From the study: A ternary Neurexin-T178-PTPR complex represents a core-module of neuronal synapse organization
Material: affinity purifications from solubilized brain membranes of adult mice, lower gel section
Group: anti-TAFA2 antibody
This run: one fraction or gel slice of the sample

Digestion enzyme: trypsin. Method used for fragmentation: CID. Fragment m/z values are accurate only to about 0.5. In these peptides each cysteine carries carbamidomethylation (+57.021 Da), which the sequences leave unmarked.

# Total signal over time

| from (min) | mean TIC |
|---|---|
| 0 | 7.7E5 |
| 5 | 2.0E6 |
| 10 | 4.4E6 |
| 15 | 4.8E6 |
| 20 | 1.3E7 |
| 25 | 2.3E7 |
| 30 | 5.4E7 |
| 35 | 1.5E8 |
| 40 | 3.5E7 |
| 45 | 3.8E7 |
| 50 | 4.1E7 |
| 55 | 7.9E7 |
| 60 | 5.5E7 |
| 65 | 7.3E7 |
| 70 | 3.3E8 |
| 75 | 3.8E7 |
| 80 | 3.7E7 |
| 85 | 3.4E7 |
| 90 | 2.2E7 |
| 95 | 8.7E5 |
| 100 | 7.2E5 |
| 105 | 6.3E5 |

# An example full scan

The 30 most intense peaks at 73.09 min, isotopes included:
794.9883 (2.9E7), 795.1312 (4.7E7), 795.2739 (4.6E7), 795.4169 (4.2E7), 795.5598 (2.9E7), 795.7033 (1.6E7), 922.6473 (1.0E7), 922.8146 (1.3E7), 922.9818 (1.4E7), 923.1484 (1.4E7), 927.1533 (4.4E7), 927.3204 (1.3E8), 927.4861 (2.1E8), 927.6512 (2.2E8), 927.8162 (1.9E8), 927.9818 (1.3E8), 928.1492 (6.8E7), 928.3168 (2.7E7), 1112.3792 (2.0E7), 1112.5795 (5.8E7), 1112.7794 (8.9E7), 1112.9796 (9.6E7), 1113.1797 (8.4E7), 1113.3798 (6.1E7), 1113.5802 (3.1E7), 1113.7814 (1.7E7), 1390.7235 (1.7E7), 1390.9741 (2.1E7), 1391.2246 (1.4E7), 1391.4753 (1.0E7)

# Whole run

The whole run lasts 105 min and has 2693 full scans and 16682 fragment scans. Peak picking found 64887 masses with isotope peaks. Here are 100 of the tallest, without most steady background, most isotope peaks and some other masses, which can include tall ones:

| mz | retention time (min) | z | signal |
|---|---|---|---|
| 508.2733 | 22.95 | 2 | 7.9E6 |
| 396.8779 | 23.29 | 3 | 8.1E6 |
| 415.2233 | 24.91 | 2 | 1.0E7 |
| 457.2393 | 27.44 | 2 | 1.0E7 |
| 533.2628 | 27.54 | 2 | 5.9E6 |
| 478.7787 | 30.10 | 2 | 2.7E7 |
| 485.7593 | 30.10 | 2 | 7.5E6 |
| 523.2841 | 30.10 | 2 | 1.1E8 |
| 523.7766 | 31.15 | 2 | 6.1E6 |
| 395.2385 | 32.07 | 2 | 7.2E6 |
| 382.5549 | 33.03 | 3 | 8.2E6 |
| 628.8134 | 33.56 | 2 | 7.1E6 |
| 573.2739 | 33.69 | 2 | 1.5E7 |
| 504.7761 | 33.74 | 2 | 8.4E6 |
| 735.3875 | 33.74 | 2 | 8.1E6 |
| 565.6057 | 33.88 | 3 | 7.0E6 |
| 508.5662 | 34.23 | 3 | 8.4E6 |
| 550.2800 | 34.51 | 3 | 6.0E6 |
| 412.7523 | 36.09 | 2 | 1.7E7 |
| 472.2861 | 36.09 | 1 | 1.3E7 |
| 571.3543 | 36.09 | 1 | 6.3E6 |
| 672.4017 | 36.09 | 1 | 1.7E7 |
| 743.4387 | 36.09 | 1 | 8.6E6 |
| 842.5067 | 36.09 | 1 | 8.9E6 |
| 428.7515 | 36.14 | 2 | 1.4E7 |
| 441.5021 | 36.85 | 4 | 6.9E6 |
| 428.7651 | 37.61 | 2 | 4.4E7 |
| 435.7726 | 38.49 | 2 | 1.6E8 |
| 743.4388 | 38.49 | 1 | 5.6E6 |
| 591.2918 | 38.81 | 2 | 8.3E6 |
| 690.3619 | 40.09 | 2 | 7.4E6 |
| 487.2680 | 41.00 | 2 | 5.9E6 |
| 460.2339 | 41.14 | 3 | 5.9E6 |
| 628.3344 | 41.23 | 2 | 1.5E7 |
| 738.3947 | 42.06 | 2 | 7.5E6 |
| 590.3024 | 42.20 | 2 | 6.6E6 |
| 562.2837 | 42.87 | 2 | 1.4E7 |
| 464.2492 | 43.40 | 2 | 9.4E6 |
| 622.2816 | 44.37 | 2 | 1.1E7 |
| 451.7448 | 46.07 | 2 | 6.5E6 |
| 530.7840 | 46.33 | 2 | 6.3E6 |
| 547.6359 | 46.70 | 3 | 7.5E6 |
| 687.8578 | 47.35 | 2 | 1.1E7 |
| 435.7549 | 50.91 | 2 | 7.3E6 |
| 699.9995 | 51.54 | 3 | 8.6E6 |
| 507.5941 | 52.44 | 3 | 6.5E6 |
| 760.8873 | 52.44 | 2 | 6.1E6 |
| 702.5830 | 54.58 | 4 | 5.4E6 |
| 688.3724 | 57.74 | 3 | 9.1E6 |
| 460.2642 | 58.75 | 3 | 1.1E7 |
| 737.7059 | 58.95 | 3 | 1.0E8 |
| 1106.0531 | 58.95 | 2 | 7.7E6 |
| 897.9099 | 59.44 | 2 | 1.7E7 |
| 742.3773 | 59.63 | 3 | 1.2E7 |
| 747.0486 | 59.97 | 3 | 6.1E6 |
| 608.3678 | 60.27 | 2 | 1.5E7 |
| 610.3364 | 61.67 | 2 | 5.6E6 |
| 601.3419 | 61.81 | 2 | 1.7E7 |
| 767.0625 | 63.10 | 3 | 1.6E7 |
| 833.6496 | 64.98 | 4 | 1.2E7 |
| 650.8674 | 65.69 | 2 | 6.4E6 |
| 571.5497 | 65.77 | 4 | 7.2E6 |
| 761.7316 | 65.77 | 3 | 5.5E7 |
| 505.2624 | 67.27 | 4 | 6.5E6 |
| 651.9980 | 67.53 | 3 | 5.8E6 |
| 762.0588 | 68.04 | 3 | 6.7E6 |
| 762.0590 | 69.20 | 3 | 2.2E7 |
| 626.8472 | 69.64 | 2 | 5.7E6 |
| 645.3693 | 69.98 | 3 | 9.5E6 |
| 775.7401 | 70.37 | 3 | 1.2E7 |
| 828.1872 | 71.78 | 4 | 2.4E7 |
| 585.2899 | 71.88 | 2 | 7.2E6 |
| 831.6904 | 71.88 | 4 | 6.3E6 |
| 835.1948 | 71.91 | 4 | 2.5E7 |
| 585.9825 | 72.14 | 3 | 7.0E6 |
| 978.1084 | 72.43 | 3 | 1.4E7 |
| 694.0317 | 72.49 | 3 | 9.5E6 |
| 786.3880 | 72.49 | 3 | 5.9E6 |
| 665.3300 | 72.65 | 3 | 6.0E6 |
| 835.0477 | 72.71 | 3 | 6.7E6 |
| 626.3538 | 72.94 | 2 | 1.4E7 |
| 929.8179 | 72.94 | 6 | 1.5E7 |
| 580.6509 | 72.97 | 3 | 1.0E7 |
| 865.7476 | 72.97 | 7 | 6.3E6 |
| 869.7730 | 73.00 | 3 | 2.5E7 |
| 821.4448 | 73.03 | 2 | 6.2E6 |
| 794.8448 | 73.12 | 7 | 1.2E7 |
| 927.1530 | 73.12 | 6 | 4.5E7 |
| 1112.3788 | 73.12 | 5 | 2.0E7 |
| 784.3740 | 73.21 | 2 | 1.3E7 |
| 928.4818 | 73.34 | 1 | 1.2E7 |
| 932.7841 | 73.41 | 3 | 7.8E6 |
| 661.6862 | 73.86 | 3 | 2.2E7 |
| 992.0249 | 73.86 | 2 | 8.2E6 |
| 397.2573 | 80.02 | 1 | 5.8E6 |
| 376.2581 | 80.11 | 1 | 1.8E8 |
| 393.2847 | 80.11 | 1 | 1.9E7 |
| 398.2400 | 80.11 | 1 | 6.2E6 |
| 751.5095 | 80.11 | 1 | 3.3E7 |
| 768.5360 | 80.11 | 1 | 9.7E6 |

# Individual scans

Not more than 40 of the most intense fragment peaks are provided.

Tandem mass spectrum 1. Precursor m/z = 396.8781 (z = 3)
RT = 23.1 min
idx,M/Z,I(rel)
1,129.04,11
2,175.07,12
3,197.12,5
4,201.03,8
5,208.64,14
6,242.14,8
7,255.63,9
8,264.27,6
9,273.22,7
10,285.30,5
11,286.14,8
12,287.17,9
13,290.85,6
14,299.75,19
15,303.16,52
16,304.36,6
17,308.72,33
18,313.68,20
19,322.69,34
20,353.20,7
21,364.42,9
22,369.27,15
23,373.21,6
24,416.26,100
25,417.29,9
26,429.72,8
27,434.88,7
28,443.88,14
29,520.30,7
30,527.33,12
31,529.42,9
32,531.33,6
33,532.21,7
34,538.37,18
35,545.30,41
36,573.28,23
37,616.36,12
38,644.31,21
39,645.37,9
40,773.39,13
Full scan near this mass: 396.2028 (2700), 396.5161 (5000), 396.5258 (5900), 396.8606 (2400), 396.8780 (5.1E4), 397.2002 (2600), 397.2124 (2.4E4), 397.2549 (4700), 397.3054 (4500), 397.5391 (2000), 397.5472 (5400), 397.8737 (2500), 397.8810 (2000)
Explained peaks: 175.07 is y1; 303.16 is y2; 416.26 is y3; 208.64 is y3++; 545.30 is y4; 273.22 is y4++; 616.36 is y5; 308.72 is y5++; 373.21 is y6++; 538.37 is y9++; 242.14 is b2; 573.28 is b5; 287.17 is b5++; 644.31 is b6; 322.69 is b6++; 773.39 is b7; 443.88 is b8++; 286.14 is y2-NH3; 527.33 is y4-H2O; 299.75 is y5-H2O++; 364.42 is y6-H2O++; 529.42 is y9-H2O++; 313.68 is b6-H2O++; 434.88 is b8-H2O++; 417.29 is y3 M+1; 645.37 is b6 M+1
Possible sequences: {"LKDSEAELQR": "almost certain, 99%"}
Source protein: Septin-7 (Septin7, O55131)

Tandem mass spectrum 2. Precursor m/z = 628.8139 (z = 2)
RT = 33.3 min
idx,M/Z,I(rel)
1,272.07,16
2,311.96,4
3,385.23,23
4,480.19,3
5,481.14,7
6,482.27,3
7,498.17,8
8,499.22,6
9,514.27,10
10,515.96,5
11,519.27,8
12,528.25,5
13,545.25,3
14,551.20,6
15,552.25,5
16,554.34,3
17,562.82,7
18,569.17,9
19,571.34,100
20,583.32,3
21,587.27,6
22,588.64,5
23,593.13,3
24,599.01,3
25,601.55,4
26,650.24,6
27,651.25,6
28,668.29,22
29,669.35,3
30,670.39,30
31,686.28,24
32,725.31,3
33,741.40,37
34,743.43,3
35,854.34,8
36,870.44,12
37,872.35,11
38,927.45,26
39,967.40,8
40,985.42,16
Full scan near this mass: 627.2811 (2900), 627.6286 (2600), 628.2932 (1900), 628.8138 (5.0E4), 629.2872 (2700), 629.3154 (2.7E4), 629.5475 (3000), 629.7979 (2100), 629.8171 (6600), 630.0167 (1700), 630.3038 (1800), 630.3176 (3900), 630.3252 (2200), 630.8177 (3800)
Explained peaks: 272.07 is y2; 385.23 is y3; 514.27 is y4; 571.34 is y5; 670.39 is y6; 741.40 is y7; 870.44 is y8; 927.45 is y9; 528.25 is y10++; 587.27 is b7; 686.28 is b8; 743.43 is b9; 872.35 is b10; 985.42 is b11; 554.34 is y5-NH3; 519.27 is y10-H2O++; 498.17 is b6-H2O; 569.17 is b7-H2O; 668.29 is b8-H2O; 725.31 is b9-H2O; 854.34 is b10-H2O; 967.40 is b11-H2O
Possible sequences: {"GGSQGEAVGELPR": "almost certain, 99%"}
Source protein: 2',3'-cyclic-nucleotide 3'-phosphodiesterase (Cnp, P16330)

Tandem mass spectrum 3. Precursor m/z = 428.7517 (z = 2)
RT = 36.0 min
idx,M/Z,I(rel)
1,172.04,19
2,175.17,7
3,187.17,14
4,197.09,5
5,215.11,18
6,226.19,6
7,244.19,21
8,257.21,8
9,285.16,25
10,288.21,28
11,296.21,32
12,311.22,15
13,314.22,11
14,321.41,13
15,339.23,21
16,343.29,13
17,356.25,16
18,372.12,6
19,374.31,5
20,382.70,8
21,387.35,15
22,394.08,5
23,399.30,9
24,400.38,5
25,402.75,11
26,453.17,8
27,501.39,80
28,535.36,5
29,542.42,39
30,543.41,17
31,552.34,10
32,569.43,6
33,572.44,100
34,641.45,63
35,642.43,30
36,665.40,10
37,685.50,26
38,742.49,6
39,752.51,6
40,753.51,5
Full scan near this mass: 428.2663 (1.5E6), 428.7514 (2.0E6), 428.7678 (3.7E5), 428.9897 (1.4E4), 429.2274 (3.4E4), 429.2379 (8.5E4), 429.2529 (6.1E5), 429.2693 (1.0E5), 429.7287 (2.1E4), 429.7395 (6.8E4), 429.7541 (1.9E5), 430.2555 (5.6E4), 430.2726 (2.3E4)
Explained peaks: 175.17 is y1; 288.21 is y2; 387.35 is y3; 501.39 is y4; 572.44 is y5; 685.50 is y6; 343.29 is y6++; 172.04 is b2; 285.16 is b3; 356.25 is b4; 569.43 is b6; 339.23 is b4-NH3; 453.17 is b5-NH3; 552.34 is b6-NH3; 665.40 is b7-NH3; 257.21 is a3
Possible sequences: {"GNLANVIR": "almost certain, 99%"}
Source protein: ADP/ATP translocase 1 (Slc25a4, P48962) (or a close relative)

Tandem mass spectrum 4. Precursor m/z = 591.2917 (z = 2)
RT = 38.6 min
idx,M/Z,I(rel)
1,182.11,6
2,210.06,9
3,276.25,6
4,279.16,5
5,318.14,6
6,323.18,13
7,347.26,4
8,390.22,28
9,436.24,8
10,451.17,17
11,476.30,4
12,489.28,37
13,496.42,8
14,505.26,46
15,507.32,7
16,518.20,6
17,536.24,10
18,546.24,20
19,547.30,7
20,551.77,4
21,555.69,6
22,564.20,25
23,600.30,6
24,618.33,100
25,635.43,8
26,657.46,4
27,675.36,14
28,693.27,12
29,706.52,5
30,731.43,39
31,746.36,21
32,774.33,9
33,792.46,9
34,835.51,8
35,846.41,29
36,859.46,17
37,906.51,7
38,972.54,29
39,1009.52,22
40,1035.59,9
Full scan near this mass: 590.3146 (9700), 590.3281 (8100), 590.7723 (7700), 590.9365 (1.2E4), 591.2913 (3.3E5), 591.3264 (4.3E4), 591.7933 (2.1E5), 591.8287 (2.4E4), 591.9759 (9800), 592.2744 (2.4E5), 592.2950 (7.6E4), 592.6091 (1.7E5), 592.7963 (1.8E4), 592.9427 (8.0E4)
Explained peaks: 276.25 is y2; 390.22 is y3; 489.28 is y4; 618.33 is y5; 731.43 is y6; 846.41 is y7; 1009.52 is y8; 505.26 is y8++; 555.69 is y9++; 451.17 is b4; 564.20 is b5; 693.27 is b6; 792.46 is b7; 906.51 is b8; 600.30 is y5-H2O; 496.42 is y8-H2O++; 318.14 is b3-H2O; 546.24 is b5-H2O; 675.36 is b6-H2O; 774.33 is b7-H2O; 536.24 is a5; 547.30 is b5-H2O M+1
Possible sequences: {"ATYDIEVNTR": "almost certain, 99%"}
Source protein: Flotillin-1 (Flot1, O08917)

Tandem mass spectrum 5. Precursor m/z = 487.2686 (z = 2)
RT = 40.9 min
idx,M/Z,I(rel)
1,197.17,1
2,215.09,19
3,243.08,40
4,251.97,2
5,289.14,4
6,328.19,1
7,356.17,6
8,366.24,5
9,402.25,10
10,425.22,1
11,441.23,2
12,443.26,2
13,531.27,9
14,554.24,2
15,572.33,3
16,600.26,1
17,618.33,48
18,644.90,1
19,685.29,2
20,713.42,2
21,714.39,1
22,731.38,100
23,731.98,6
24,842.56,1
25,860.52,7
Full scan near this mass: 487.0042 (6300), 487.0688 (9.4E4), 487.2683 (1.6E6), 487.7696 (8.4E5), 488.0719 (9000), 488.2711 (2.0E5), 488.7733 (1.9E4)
Explained peaks: 289.14 is y2; 402.25 is y3; 531.27 is y4; 618.33 is y5; 731.38 is y6; 366.24 is y6++; 860.52 is y7; 243.08 is b2; 356.17 is b3; 443.26 is b4; 572.33 is b5; 600.26 is y5-H2O; 713.42 is y6-H2O; 425.22 is b4-H2O; 554.24 is b5-H2O; 215.09 is a2; 328.19 is a3
Possible sequences: {"IEISELNR": "almost certain, 99%"}
Source protein: Keratin, type II cytoskeletal 1 (KRT1, P04264, Homo sapiens) (or a close relative), a common contaminant

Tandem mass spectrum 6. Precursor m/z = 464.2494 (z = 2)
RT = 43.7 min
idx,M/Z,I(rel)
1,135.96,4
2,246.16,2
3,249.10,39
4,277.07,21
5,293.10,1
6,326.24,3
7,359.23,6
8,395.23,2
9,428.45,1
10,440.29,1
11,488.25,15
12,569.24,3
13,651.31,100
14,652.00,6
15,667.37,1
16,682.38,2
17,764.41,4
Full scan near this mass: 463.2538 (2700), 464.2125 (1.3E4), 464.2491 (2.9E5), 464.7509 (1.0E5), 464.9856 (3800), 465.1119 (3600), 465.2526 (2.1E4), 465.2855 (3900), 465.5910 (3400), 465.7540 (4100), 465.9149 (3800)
Explained peaks: 246.16 is y2; 359.23 is y3; 488.25 is y4; 651.31 is y5; 326.24 is y5++; 764.41 is y6; 277.07 is b2; 440.29 is b3; 569.24 is b4; 682.38 is b5; 249.10 is a2
Possible sequences: {"YLYEIAR": "almost certain, 99%"}
Source protein: Albumin (ALB, P02769, Bos taurus), a common contaminant

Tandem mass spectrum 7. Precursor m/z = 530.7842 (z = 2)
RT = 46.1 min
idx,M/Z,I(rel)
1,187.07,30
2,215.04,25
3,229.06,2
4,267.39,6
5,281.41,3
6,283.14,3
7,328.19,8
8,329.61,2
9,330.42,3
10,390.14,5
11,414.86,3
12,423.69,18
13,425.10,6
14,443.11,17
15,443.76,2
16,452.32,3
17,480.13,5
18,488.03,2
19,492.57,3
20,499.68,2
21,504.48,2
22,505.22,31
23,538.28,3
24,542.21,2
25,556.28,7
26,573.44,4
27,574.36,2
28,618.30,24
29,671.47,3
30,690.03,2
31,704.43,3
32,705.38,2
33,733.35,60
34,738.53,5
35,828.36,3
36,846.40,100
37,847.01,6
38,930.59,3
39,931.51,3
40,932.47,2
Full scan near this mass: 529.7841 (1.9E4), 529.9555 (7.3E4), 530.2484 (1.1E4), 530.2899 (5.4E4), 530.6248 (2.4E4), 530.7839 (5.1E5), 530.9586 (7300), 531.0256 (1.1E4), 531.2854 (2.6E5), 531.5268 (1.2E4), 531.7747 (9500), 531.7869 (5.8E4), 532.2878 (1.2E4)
Explained peaks: 390.14 is y3; 505.22 is y4; 618.30 is y5; 733.35 is y6; 846.40 is y7; 423.69 is y7++; 480.13 is y8++; 215.04 is b2; 328.19 is b3; 443.11 is b4; 556.28 is b5; 671.47 is b6; 828.36 is y7-H2O; 538.28 is b5-H2O; 187.07 is a2
Possible sequences: {"TLLDIDNTR": "almost certain, 99%"}
Source protein: Keratin, type I cytoskeletal 9 (KRT9, P35527, Homo sapiens) (or a close relative), a common contaminant

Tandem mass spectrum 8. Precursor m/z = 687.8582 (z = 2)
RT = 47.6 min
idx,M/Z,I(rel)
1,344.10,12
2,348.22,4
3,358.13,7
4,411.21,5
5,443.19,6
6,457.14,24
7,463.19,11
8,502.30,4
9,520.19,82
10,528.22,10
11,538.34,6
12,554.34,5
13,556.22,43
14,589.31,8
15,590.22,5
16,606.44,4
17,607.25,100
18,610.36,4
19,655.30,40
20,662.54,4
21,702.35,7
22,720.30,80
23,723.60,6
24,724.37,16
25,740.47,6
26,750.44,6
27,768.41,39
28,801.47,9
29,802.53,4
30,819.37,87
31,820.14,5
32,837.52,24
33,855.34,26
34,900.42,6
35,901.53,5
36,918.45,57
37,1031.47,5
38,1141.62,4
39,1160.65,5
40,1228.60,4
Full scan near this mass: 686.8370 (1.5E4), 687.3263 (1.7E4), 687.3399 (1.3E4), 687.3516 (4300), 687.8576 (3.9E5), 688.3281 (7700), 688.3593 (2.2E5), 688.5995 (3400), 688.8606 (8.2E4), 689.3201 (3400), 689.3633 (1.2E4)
Explained peaks: 348.22 is y3; 463.19 is y4; 520.19 is y5; 607.25 is y6; 720.30 is y7; 819.37 is y8; 918.45 is y9; 1031.47 is y10; 1160.65 is y11; 344.10 is b3; 457.14 is b4; 556.22 is b5; 655.30 is b6; 768.41 is b7; 855.34 is b8; 1141.62 is b11; 1228.60 is b12; 502.30 is y5-H2O; 589.31 is y6-H2O; 702.35 is y7-H2O; 801.47 is y8-H2O; 900.42 is y9-H2O; 538.34 is b5-H2O; 750.44 is b7-H2O; 837.52 is b8-H2O; 528.22 is a5; 740.47 is a7; 802.53 is y8-H2O M+1
Possible sequences: {"VDEIVVLSGDNSK": "almost certain, 99%"}
Source protein: Flotillin-2 (Flot2, Q60634)

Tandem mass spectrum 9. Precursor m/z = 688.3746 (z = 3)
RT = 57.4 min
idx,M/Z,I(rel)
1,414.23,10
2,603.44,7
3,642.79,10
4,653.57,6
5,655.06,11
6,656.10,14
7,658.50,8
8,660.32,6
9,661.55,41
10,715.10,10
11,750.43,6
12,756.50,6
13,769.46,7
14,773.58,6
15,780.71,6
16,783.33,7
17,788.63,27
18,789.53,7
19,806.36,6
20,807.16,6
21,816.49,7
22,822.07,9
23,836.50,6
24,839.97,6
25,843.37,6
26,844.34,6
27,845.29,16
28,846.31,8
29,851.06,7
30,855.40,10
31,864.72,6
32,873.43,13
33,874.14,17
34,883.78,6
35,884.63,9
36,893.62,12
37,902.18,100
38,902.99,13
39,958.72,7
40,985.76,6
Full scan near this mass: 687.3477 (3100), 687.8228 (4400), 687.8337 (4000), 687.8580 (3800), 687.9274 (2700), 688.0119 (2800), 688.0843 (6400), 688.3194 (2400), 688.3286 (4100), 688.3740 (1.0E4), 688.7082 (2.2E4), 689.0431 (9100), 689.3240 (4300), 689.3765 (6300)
Explained peaks: 773.58 is y7; 658.50 is y11++; 715.10 is y12++; 873.43 is y15++; 902.18 is y16++; 958.72 is y17++; 756.50 is y7-NH3; 884.63 is y8-NH3; 788.63 is y13++ or b14++; 845.29 is y14++ or b15++
Possible sequences: {"M[+15.9949]IGGLFIYNHKGEVLISR": "highly likely, 90%"}
Source protein: AP-2 complex subunit mu (Ap2m1, P84091)

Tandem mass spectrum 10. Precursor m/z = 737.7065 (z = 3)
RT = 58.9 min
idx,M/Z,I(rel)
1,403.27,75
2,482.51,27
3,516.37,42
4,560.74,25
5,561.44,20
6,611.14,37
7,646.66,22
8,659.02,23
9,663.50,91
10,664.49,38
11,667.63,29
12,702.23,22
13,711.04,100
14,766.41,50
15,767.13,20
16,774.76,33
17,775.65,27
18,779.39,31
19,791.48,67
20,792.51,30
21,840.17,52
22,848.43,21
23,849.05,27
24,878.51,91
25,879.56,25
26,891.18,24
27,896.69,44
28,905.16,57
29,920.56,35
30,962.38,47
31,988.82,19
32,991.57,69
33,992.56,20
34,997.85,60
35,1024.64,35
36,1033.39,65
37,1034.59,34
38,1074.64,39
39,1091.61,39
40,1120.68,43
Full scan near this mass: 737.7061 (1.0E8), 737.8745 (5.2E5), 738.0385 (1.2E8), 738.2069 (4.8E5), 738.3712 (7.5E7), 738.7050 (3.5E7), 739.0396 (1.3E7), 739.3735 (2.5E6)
Explained peaks: 403.27 is y4; 516.37 is y5; 663.50 is y6; 791.48 is y7; 920.56 is y8; 1034.59 is y9; 1091.61 is y10; 611.14 is y11++; 667.63 is y12++; 779.39 is b7; 878.51 is b8; 991.57 is b9; 1120.68 is b10; 560.74 is b10++; 646.66 is b12++; 711.04 is b13++; 848.43 is b15++; 905.16 is b16++; 962.38 is b17++; 997.85 is b18++; 1033.39 is b19++; 988.82 is b18-H2O++; 702.23 is b13-H2O++ or b13-NH3++; 774.76 is y14++ or b14++; 792.51 is y7 M+1; 879.56 is b8 M+1; 992.56 is b9 M+1
Possible sequences: {"LGEHNIDVLEGNEQFINAAK": "almost certain, 99%"}
Source protein: Trypsin (P00761, Sus scrofa), a common contaminant

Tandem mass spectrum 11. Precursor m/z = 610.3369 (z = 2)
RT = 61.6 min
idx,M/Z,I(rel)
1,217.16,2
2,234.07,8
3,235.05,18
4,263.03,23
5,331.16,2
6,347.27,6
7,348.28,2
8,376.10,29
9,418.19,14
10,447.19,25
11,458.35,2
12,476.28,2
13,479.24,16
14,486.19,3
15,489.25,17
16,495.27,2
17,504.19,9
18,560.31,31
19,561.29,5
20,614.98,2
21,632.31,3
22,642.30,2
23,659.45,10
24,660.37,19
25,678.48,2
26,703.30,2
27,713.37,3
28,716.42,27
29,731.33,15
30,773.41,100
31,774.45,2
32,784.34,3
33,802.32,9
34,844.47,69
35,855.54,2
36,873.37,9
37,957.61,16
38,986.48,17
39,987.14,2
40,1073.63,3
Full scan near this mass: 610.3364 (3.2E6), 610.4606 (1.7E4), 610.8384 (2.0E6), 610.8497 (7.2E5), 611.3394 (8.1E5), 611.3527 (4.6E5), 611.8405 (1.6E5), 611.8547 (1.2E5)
Explained peaks: 234.07 is y2; 347.27 is y3; 418.19 is y4; 489.25 is y5; 560.31 is y6; 659.45 is y7; 716.42 is y8; 773.41 is y9; 844.47 is y10; 957.61 is y11; 479.24 is y11++; 263.03 is b2; 376.10 is b3; 447.19 is b4; 504.19 is b5; 660.37 is b7; 731.33 is b8; 802.32 is b9; 873.37 is b10; 986.48 is b11; 1073.63 is b12; 217.16 is y2-NH3; 486.19 is b5-H2O; 713.37 is b8-H2O; 784.34 is b9-H2O; 235.05 is a2; 476.28 is a5; 632.31 is a7; 774.45 is y9 M+1
Possible sequences: {"DFLAGGVAAAISK": "almost certain, 99%"}
Source protein: ADP/ATP translocase 2 (Slc25a5, P51881)

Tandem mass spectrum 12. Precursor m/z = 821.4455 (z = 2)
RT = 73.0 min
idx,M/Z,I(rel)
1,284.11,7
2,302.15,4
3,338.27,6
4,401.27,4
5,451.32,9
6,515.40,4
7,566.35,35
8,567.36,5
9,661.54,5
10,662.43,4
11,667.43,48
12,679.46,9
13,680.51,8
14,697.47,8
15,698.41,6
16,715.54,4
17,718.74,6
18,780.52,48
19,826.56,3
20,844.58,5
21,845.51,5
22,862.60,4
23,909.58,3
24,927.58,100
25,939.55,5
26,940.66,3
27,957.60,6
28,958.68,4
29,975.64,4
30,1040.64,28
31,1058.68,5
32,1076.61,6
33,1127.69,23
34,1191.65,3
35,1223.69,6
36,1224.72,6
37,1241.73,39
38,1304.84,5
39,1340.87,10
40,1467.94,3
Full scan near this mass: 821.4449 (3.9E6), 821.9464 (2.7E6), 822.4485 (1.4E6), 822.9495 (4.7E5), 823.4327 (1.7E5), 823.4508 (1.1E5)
Explained peaks: 338.27 is y2; 451.32 is y3; 566.35 is y4; 667.43 is y5; 780.52 is y6; 927.58 is y7; 1040.64 is y8; 1127.69 is y9; 1241.73 is y10; 1340.87 is y11; 302.15 is b3; 401.27 is b4; 515.40 is b5; 715.54 is b7; 862.60 is b8; 975.64 is b9; 1076.61 is b10; 1191.65 is b11; 1304.84 is b12; 1467.94 is b13; 909.58 is y7-H2O; 1223.69 is y10-H2O; 1224.72 is y10-NH3; 284.11 is b3-H2O; 697.47 is b7-H2O; 844.58 is b8-H2O; 957.60 is b9-H2O; 1058.68 is b10-H2O; 567.36 is y4 M+1
Possible sequences: {"STLVNSLFLTDLYR": "almost certain, 99%"}
Source protein: Septin-4 (Septin4, P28661)

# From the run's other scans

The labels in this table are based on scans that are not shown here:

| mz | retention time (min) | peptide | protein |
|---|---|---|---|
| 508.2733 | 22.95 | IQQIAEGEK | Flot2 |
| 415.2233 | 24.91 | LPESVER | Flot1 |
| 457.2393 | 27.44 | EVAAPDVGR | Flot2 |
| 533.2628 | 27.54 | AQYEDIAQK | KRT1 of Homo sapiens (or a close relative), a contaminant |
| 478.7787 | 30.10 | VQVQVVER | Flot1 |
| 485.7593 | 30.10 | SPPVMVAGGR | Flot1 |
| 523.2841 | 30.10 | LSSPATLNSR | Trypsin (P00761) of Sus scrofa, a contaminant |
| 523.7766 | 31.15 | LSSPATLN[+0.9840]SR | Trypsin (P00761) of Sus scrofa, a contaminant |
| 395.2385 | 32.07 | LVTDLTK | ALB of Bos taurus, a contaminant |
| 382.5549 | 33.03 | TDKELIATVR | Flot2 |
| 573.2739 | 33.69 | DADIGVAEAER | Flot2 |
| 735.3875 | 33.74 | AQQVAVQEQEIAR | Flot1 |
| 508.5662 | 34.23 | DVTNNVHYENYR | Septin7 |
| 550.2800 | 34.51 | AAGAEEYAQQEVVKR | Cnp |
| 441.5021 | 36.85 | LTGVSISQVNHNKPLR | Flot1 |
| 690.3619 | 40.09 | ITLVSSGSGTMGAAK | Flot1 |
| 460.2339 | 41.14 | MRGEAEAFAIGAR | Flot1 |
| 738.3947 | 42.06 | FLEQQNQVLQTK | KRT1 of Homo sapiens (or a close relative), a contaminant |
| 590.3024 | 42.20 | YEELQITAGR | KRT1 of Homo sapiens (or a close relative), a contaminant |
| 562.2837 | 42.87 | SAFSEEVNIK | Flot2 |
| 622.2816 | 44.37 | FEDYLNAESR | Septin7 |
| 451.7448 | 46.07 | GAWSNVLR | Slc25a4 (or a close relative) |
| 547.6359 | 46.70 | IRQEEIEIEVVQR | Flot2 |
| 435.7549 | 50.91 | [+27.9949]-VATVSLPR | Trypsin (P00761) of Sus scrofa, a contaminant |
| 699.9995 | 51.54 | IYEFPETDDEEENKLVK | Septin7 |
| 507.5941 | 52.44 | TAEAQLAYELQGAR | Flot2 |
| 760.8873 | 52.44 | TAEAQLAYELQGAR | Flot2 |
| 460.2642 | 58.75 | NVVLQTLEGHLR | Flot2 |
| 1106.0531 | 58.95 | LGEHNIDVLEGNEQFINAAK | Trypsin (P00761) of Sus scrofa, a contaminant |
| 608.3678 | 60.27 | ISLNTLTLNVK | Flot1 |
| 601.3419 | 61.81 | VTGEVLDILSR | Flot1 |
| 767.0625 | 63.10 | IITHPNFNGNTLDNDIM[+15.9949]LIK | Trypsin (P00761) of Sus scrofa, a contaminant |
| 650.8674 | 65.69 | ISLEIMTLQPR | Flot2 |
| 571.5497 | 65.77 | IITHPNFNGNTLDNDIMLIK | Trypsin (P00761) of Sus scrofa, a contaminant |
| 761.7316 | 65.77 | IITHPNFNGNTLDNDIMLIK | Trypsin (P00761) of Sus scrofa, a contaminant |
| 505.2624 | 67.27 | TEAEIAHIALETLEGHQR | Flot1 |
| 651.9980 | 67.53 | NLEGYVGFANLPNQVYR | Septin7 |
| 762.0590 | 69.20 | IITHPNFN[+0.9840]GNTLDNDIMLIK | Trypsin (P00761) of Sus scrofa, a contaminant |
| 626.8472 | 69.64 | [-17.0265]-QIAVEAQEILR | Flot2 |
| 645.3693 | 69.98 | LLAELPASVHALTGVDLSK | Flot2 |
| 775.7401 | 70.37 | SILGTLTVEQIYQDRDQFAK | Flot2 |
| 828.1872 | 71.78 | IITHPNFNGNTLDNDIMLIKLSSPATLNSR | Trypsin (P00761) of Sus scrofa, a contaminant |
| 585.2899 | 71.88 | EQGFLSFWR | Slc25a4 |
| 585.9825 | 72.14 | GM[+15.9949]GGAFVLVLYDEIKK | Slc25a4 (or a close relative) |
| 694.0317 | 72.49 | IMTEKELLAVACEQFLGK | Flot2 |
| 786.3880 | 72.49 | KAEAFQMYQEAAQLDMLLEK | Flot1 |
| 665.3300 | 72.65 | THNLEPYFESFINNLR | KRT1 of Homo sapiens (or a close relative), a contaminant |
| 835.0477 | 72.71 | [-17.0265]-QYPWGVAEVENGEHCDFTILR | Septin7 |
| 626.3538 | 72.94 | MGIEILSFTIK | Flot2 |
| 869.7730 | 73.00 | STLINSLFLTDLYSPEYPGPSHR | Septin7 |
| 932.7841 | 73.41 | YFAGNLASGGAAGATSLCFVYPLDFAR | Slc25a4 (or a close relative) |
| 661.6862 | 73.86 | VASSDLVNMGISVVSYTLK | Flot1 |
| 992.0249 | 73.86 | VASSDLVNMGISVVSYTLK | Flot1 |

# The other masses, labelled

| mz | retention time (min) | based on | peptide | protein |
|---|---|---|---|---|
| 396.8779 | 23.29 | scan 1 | LKDSEAELQR | Septin7 |
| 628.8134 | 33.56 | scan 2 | GGSQGEAVGELPR | Cnp |
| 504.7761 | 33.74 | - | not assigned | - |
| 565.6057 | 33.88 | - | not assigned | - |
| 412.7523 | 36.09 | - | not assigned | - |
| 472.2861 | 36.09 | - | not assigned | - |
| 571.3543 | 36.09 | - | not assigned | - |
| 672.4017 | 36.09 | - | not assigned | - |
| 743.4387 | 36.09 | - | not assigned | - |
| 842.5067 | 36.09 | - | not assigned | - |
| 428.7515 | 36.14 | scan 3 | GNLANVIR | Slc25a4 (or a close relative) |
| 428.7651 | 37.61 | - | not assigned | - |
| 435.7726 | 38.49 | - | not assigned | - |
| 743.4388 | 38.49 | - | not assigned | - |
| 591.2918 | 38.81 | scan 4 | ATYDIEVNTR | Flot1 |
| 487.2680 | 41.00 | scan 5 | IEISELNR | KRT1 of Homo sapiens (or a close relative), a contaminant |
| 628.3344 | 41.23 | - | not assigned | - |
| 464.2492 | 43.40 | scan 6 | YLYEIAR | ALB of Bos taurus, a contaminant |
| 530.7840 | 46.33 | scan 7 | TLLDIDNTR | KRT9 of Homo sapiens (or a close relative), a contaminant |
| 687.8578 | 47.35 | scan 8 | VDEIVVLSGDNSK | Flot2 |
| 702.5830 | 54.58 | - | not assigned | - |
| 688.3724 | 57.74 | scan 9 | M[+15.9949]IGGLFIYNHKGEVLISR | Ap2m1 |
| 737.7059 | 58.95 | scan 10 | LGEHNIDVLEGNEQFINAAK | Trypsin (P00761) of Sus scrofa, a contaminant |
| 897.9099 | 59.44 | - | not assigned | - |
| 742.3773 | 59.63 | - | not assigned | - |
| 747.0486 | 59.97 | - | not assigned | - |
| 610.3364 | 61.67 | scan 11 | DFLAGGVAAAISK | Slc25a5 |
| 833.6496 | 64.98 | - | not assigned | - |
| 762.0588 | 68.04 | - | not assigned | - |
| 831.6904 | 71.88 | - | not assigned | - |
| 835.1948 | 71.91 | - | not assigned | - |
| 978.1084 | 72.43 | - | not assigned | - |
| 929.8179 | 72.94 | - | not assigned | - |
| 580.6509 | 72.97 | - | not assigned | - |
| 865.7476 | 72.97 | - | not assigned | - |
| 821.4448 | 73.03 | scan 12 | STLVNSLFLTDLYR | Septin4 |
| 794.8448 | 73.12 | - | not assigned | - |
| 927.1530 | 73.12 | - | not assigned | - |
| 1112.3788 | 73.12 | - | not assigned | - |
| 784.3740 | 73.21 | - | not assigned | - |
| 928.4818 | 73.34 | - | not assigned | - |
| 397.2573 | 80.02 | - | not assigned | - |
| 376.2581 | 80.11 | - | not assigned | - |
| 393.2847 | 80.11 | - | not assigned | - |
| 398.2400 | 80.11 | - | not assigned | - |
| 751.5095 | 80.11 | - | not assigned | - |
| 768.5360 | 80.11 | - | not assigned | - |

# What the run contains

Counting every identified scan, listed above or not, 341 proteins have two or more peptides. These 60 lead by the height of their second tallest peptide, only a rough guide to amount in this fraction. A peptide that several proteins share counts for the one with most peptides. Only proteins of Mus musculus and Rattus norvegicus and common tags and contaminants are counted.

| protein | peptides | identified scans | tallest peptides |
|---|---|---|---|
| Trypsin (P00761, Sus scrofa), a common contaminant | 27 | 322 | 2.1E8 1.1E8 1.0E8 |
| Flotillin-1 (Flot1, O08917) | 53 | 248 | 2.7E7 2.2E7 1.7E7 |
| Septin-7 (Septin7, O55131) | 61 | 243 | 2.5E7 1.6E7 1.1E7 |
| Flotillin-2 (Flot2, Q60634) | 58 | 230 | 1.7E7 1.5E7 1.4E7 |
| ADP/ATP translocase 1 (Slc25a4, P48962) | 34 | 73 | 1.4E7 1.4E7 1.0E7 |
| Albumin (ALB, P02769, Bos taurus), a common contaminant | 38 | 115 | 1.3E7 9.4E6 8.3E6 |
| Keratin, type II cytoskeletal 1 (KRT1, P04264, Homo sapiens), a common contaminant | 61 | 160 | 2.3E7 7.5E6 6.6E6 |
| 2',3'-cyclic-nucleotide 3'-phosphodiesterase (Cnp, P16330) | 43 | 110 | 7.1E6 6.0E6 4.5E6 |
| ADP/ATP translocase 2 (Slc25a5, P51881) | 16 | 42 | 5.6E6 5.3E6 4.8E6 |
| Keratin, type I cytoskeletal 9 (KRT9, P35527, Homo sapiens), a common contaminant | 44 | 122 | 6.3E6 4.9E6 4.6E6 |
| Septin-4 (Septin4, P28661) | 32 | 76 | 6.2E6 4.5E6 2.6E6 |
| Prohibitin-2 (Phb2, O35129) | 21 | 48 | 4.6E6 4.5E6 4.4E6 |
| Prohibitin 1 (Phb1, P67778) | 21 | 40 | 4.4E6 4.3E6 4.3E6 |
| Guanine nucleotide-binding protein G(o) subunit alpha (Gnao1, P18872) | 21 | 59 | 4.2E6 3.8E6 3.3E6 |
| Complement C1q subcomponent subunit B (C1qb, P14106) | 8 | 16 | 4.7E6 3.7E6 3.0E6 |
| Actin, cytoplasmic 1 (Actb, P60710) | 26 | 58 | 4.0E6 3.6E6 3.3E6 |
| Complement C1q subcomponent subunit A (C1qa, P98086) | 9 | 25 | 4.9E6 3.3E6 2.9E6 |
| Keratin, type I cytoskeletal 10 (KRT10, P13645, Homo sapiens), a common contaminant | 37 | 68 | 3.3E6 2.8E6 2.7E6 |
| Solute carrier family 25 member 3 (Slc25a3, Q8VEM8) | 19 | 40 | 2.9E6 2.8E6 2.4E6 |
| ATP synthase F(1) complex subunit gamma, mitochondrial (Atp5f1c, Q91VR2) | 13 | 31 | 4.2E6 2.6E6 2.2E6 |
| Complement C1q subcomponent subunit C (C1qc, Q02105) | 7 | 21 | 4.0E6 2.4E6 1.7E6 |
| Ras-related protein Rab-3B (Rab3b, Q9CZT8) | 12 | 21 | 2.0E6 1.9E6 1.3E6 |
| Mitochondrial 2-oxoglutarate/malate carrier protein (Slc25a11, Q9CR62) | 17 | 26 | 3.1E6 1.8E6 1.0E6 |
| Septin-8 (Septin8, Q8CHH9) | 25 | 43 | 2.0E6 1.7E6 1.3E6 |
| Glyceraldehyde-3-phosphate dehydrogenase (Gapdh, P16858) | 15 | 31 | 1.7E6 1.5E6 1.0E6 |
| Myelin proteolipid protein (Plp1, P60202) | 8 | 10 | 1.6E6 1.5E6 1.1E6 |
| Myelin basic protein (Mbp, P02688, Rattus norvegicus) | 11 | 28 | 2.9E6 1.4E6 1.2E6 |
| Ankyrin repeat domain-containing protein 40 (Ankrd40, Q5SUE8) | 23 | 43 | 1.4E6 1.3E6 1.3E6 |
| Calcium/calmodulin-dependent protein kinase type II subunit alpha (Camk2a, P11798) | 18 | 27 | 1.8E6 1.3E6 1.2E6 |
| Neuronal-specific septin-3 (Septin3, Q9Z1S5) | 16 | 23 | 1.3E6 1.2E6 1.2E6 |
| Sodium-driven chloride bicarbonate exchanger (Slc4a10, Q5DTL9) | 32 | 47 | 2.3E6 1.1E6 1.0E6 |
| Anti-human Langerin 2G3 lambda chain (G0YP42) | 5 | 10 | 4.9E6 8.4E5 1.6E5 |
| Keratin, type I cytoskeletal 14 (KRT14, P02533, Homo sapiens), a common contaminant | 23 | 30 | 9.9E5 8.3E5 3.9E5 |
| MAb 31C6 light chain (LC, A0A0B6VQ20) | 23 | 41 | 9.4E5 8.2E5 4.2E5 |
| AP-2 complex subunit mu (Ap2m1, P84091) | 23 | 32 | 9.1E6 8.1E5 4.9E5 |
| Ras-related protein Rab-3A (Rab3a, P63011) | 6 | 9 | 1.0E6 7.7E5 5.0E5 |
| Synaptotagmin-7 (Syt7, A0A498WGM0) | 22 | 27 | 7.6E5 7.4E5 4.8E5 |
| Alpha-S1-casein (CSN1S1, P02662, Bos taurus), a common contaminant | 6 | 8 | 1.4E6 7.2E5 1.1E5 |
| Electrogenic sodium bicarbonate cotransporter 1 (Slc4a4, O88343) | 16 | 28 | 1.2E6 7.1E5 5.9E5 |
| Calcium/calmodulin-dependent protein kinase type II subunit beta (Camk2b, P28652) (or a close relative) | 5 | 10 | 8.6E5 7.1E5 3.0E5 |
| Phosphatidylserine synthase 1 (Ptdss1, Q99LH2) | 12 | 20 | 1.5E6 7.0E5 6.7E5 |
| Keratin, type II cytoskeletal 2 epidermal (KRT2, P35908, Homo sapiens), a common contaminant | 31 | 41 | 9.6E5 6.9E5 3.2E5 |
| Sodium/potassium-transporting ATPase subunit beta-1 (Atp1b1, P14094) | 8 | 16 | 1.4E6 6.2E5 4.6E5 |
| Septin-11 (Septin11, Q8C1B7) | 20 | 26 | 1.0E6 6.0E5 4.1E5 |
| GTP cyclohydrolase 1 (Gch1, Q05915) | 12 | 16 | 8.0E5 6.0E5 3.0E5 |
| ATP synthase F(0) complex subunit f, mitochondrial (Atp5mf, P56135) | 3 | 3 | 8.2E5 6.0E5 5.2E4 |
| Mitochondrial glutamate carrier 1 (Slc25a22, Q9D6M3) | 14 | 20 | 5.9E5 5.8E5 5.1E5 |
| Stomatin-like protein 2, mitochondrial (Stoml2, Q99JB2) | 14 | 20 | 1.4E6 5.7E5 5.7E5 |
| Cytochrome c oxidase subunit NDUFA4 (Ndufa4, Q62425) | 6 | 7 | 9.4E5 5.6E5 5.5E5 |
| Keratin, type II cytoskeletal 5 (KRT5, P13647, Homo sapiens), a common contaminant | 23 | 26 | 6.2E5 5.0E5 4.2E5 |
| Acetyl-CoA acetyltransferase, mitochondrial (Acat1, Q8QZT1) | 19 | 26 | 5.0E5 4.9E5 3.2E5 |
| Small ribosomal subunit protein uS3 (Rps3, P62908) | 17 | 20 | 5.6E5 4.9E5 4.7E5 |
| Sideroflexin-3 (Sfxn3, Q91V61) | 12 | 17 | 6.2E5 4.9E5 4.8E5 |
| Ras-related protein Rab-10 (Rab10, P61027) | 9 | 10 | 1.4E6 4.9E5 1.6E5 |
| Very-long-chain enoyl-CoA reductase (Tecr, Q9CY27) | 14 | 20 | 5.0E5 4.8E5 2.8E5 |
| Dihydropyrimidinase-related protein 2 (Dpysl2, O08553) | 12 | 16 | 6.9E5 4.7E5 3.9E5 |
| Very-long-chain 3-oxoacyl-CoA reductase (Hsd17b12, O70503) | 10 | 12 | 4.7E5 4.7E5 2.8E5 |
| Small ribosomal subunit protein eS7 (Rps7, P62082) | 7 | 7 | 6.1E5 4.6E5 3.3E5 |
| Cytochrome b-c1 complex subunit 2, mitochondrial (Uqcrc2, Q9DB77) | 16 | 23 | 4.3E5 4.3E5 2.6E5 |
| Elongation factor 1-alpha 1 (Eef1a1, P10126) | 15 | 22 | 1.1E6 4.3E5 3.9E5 |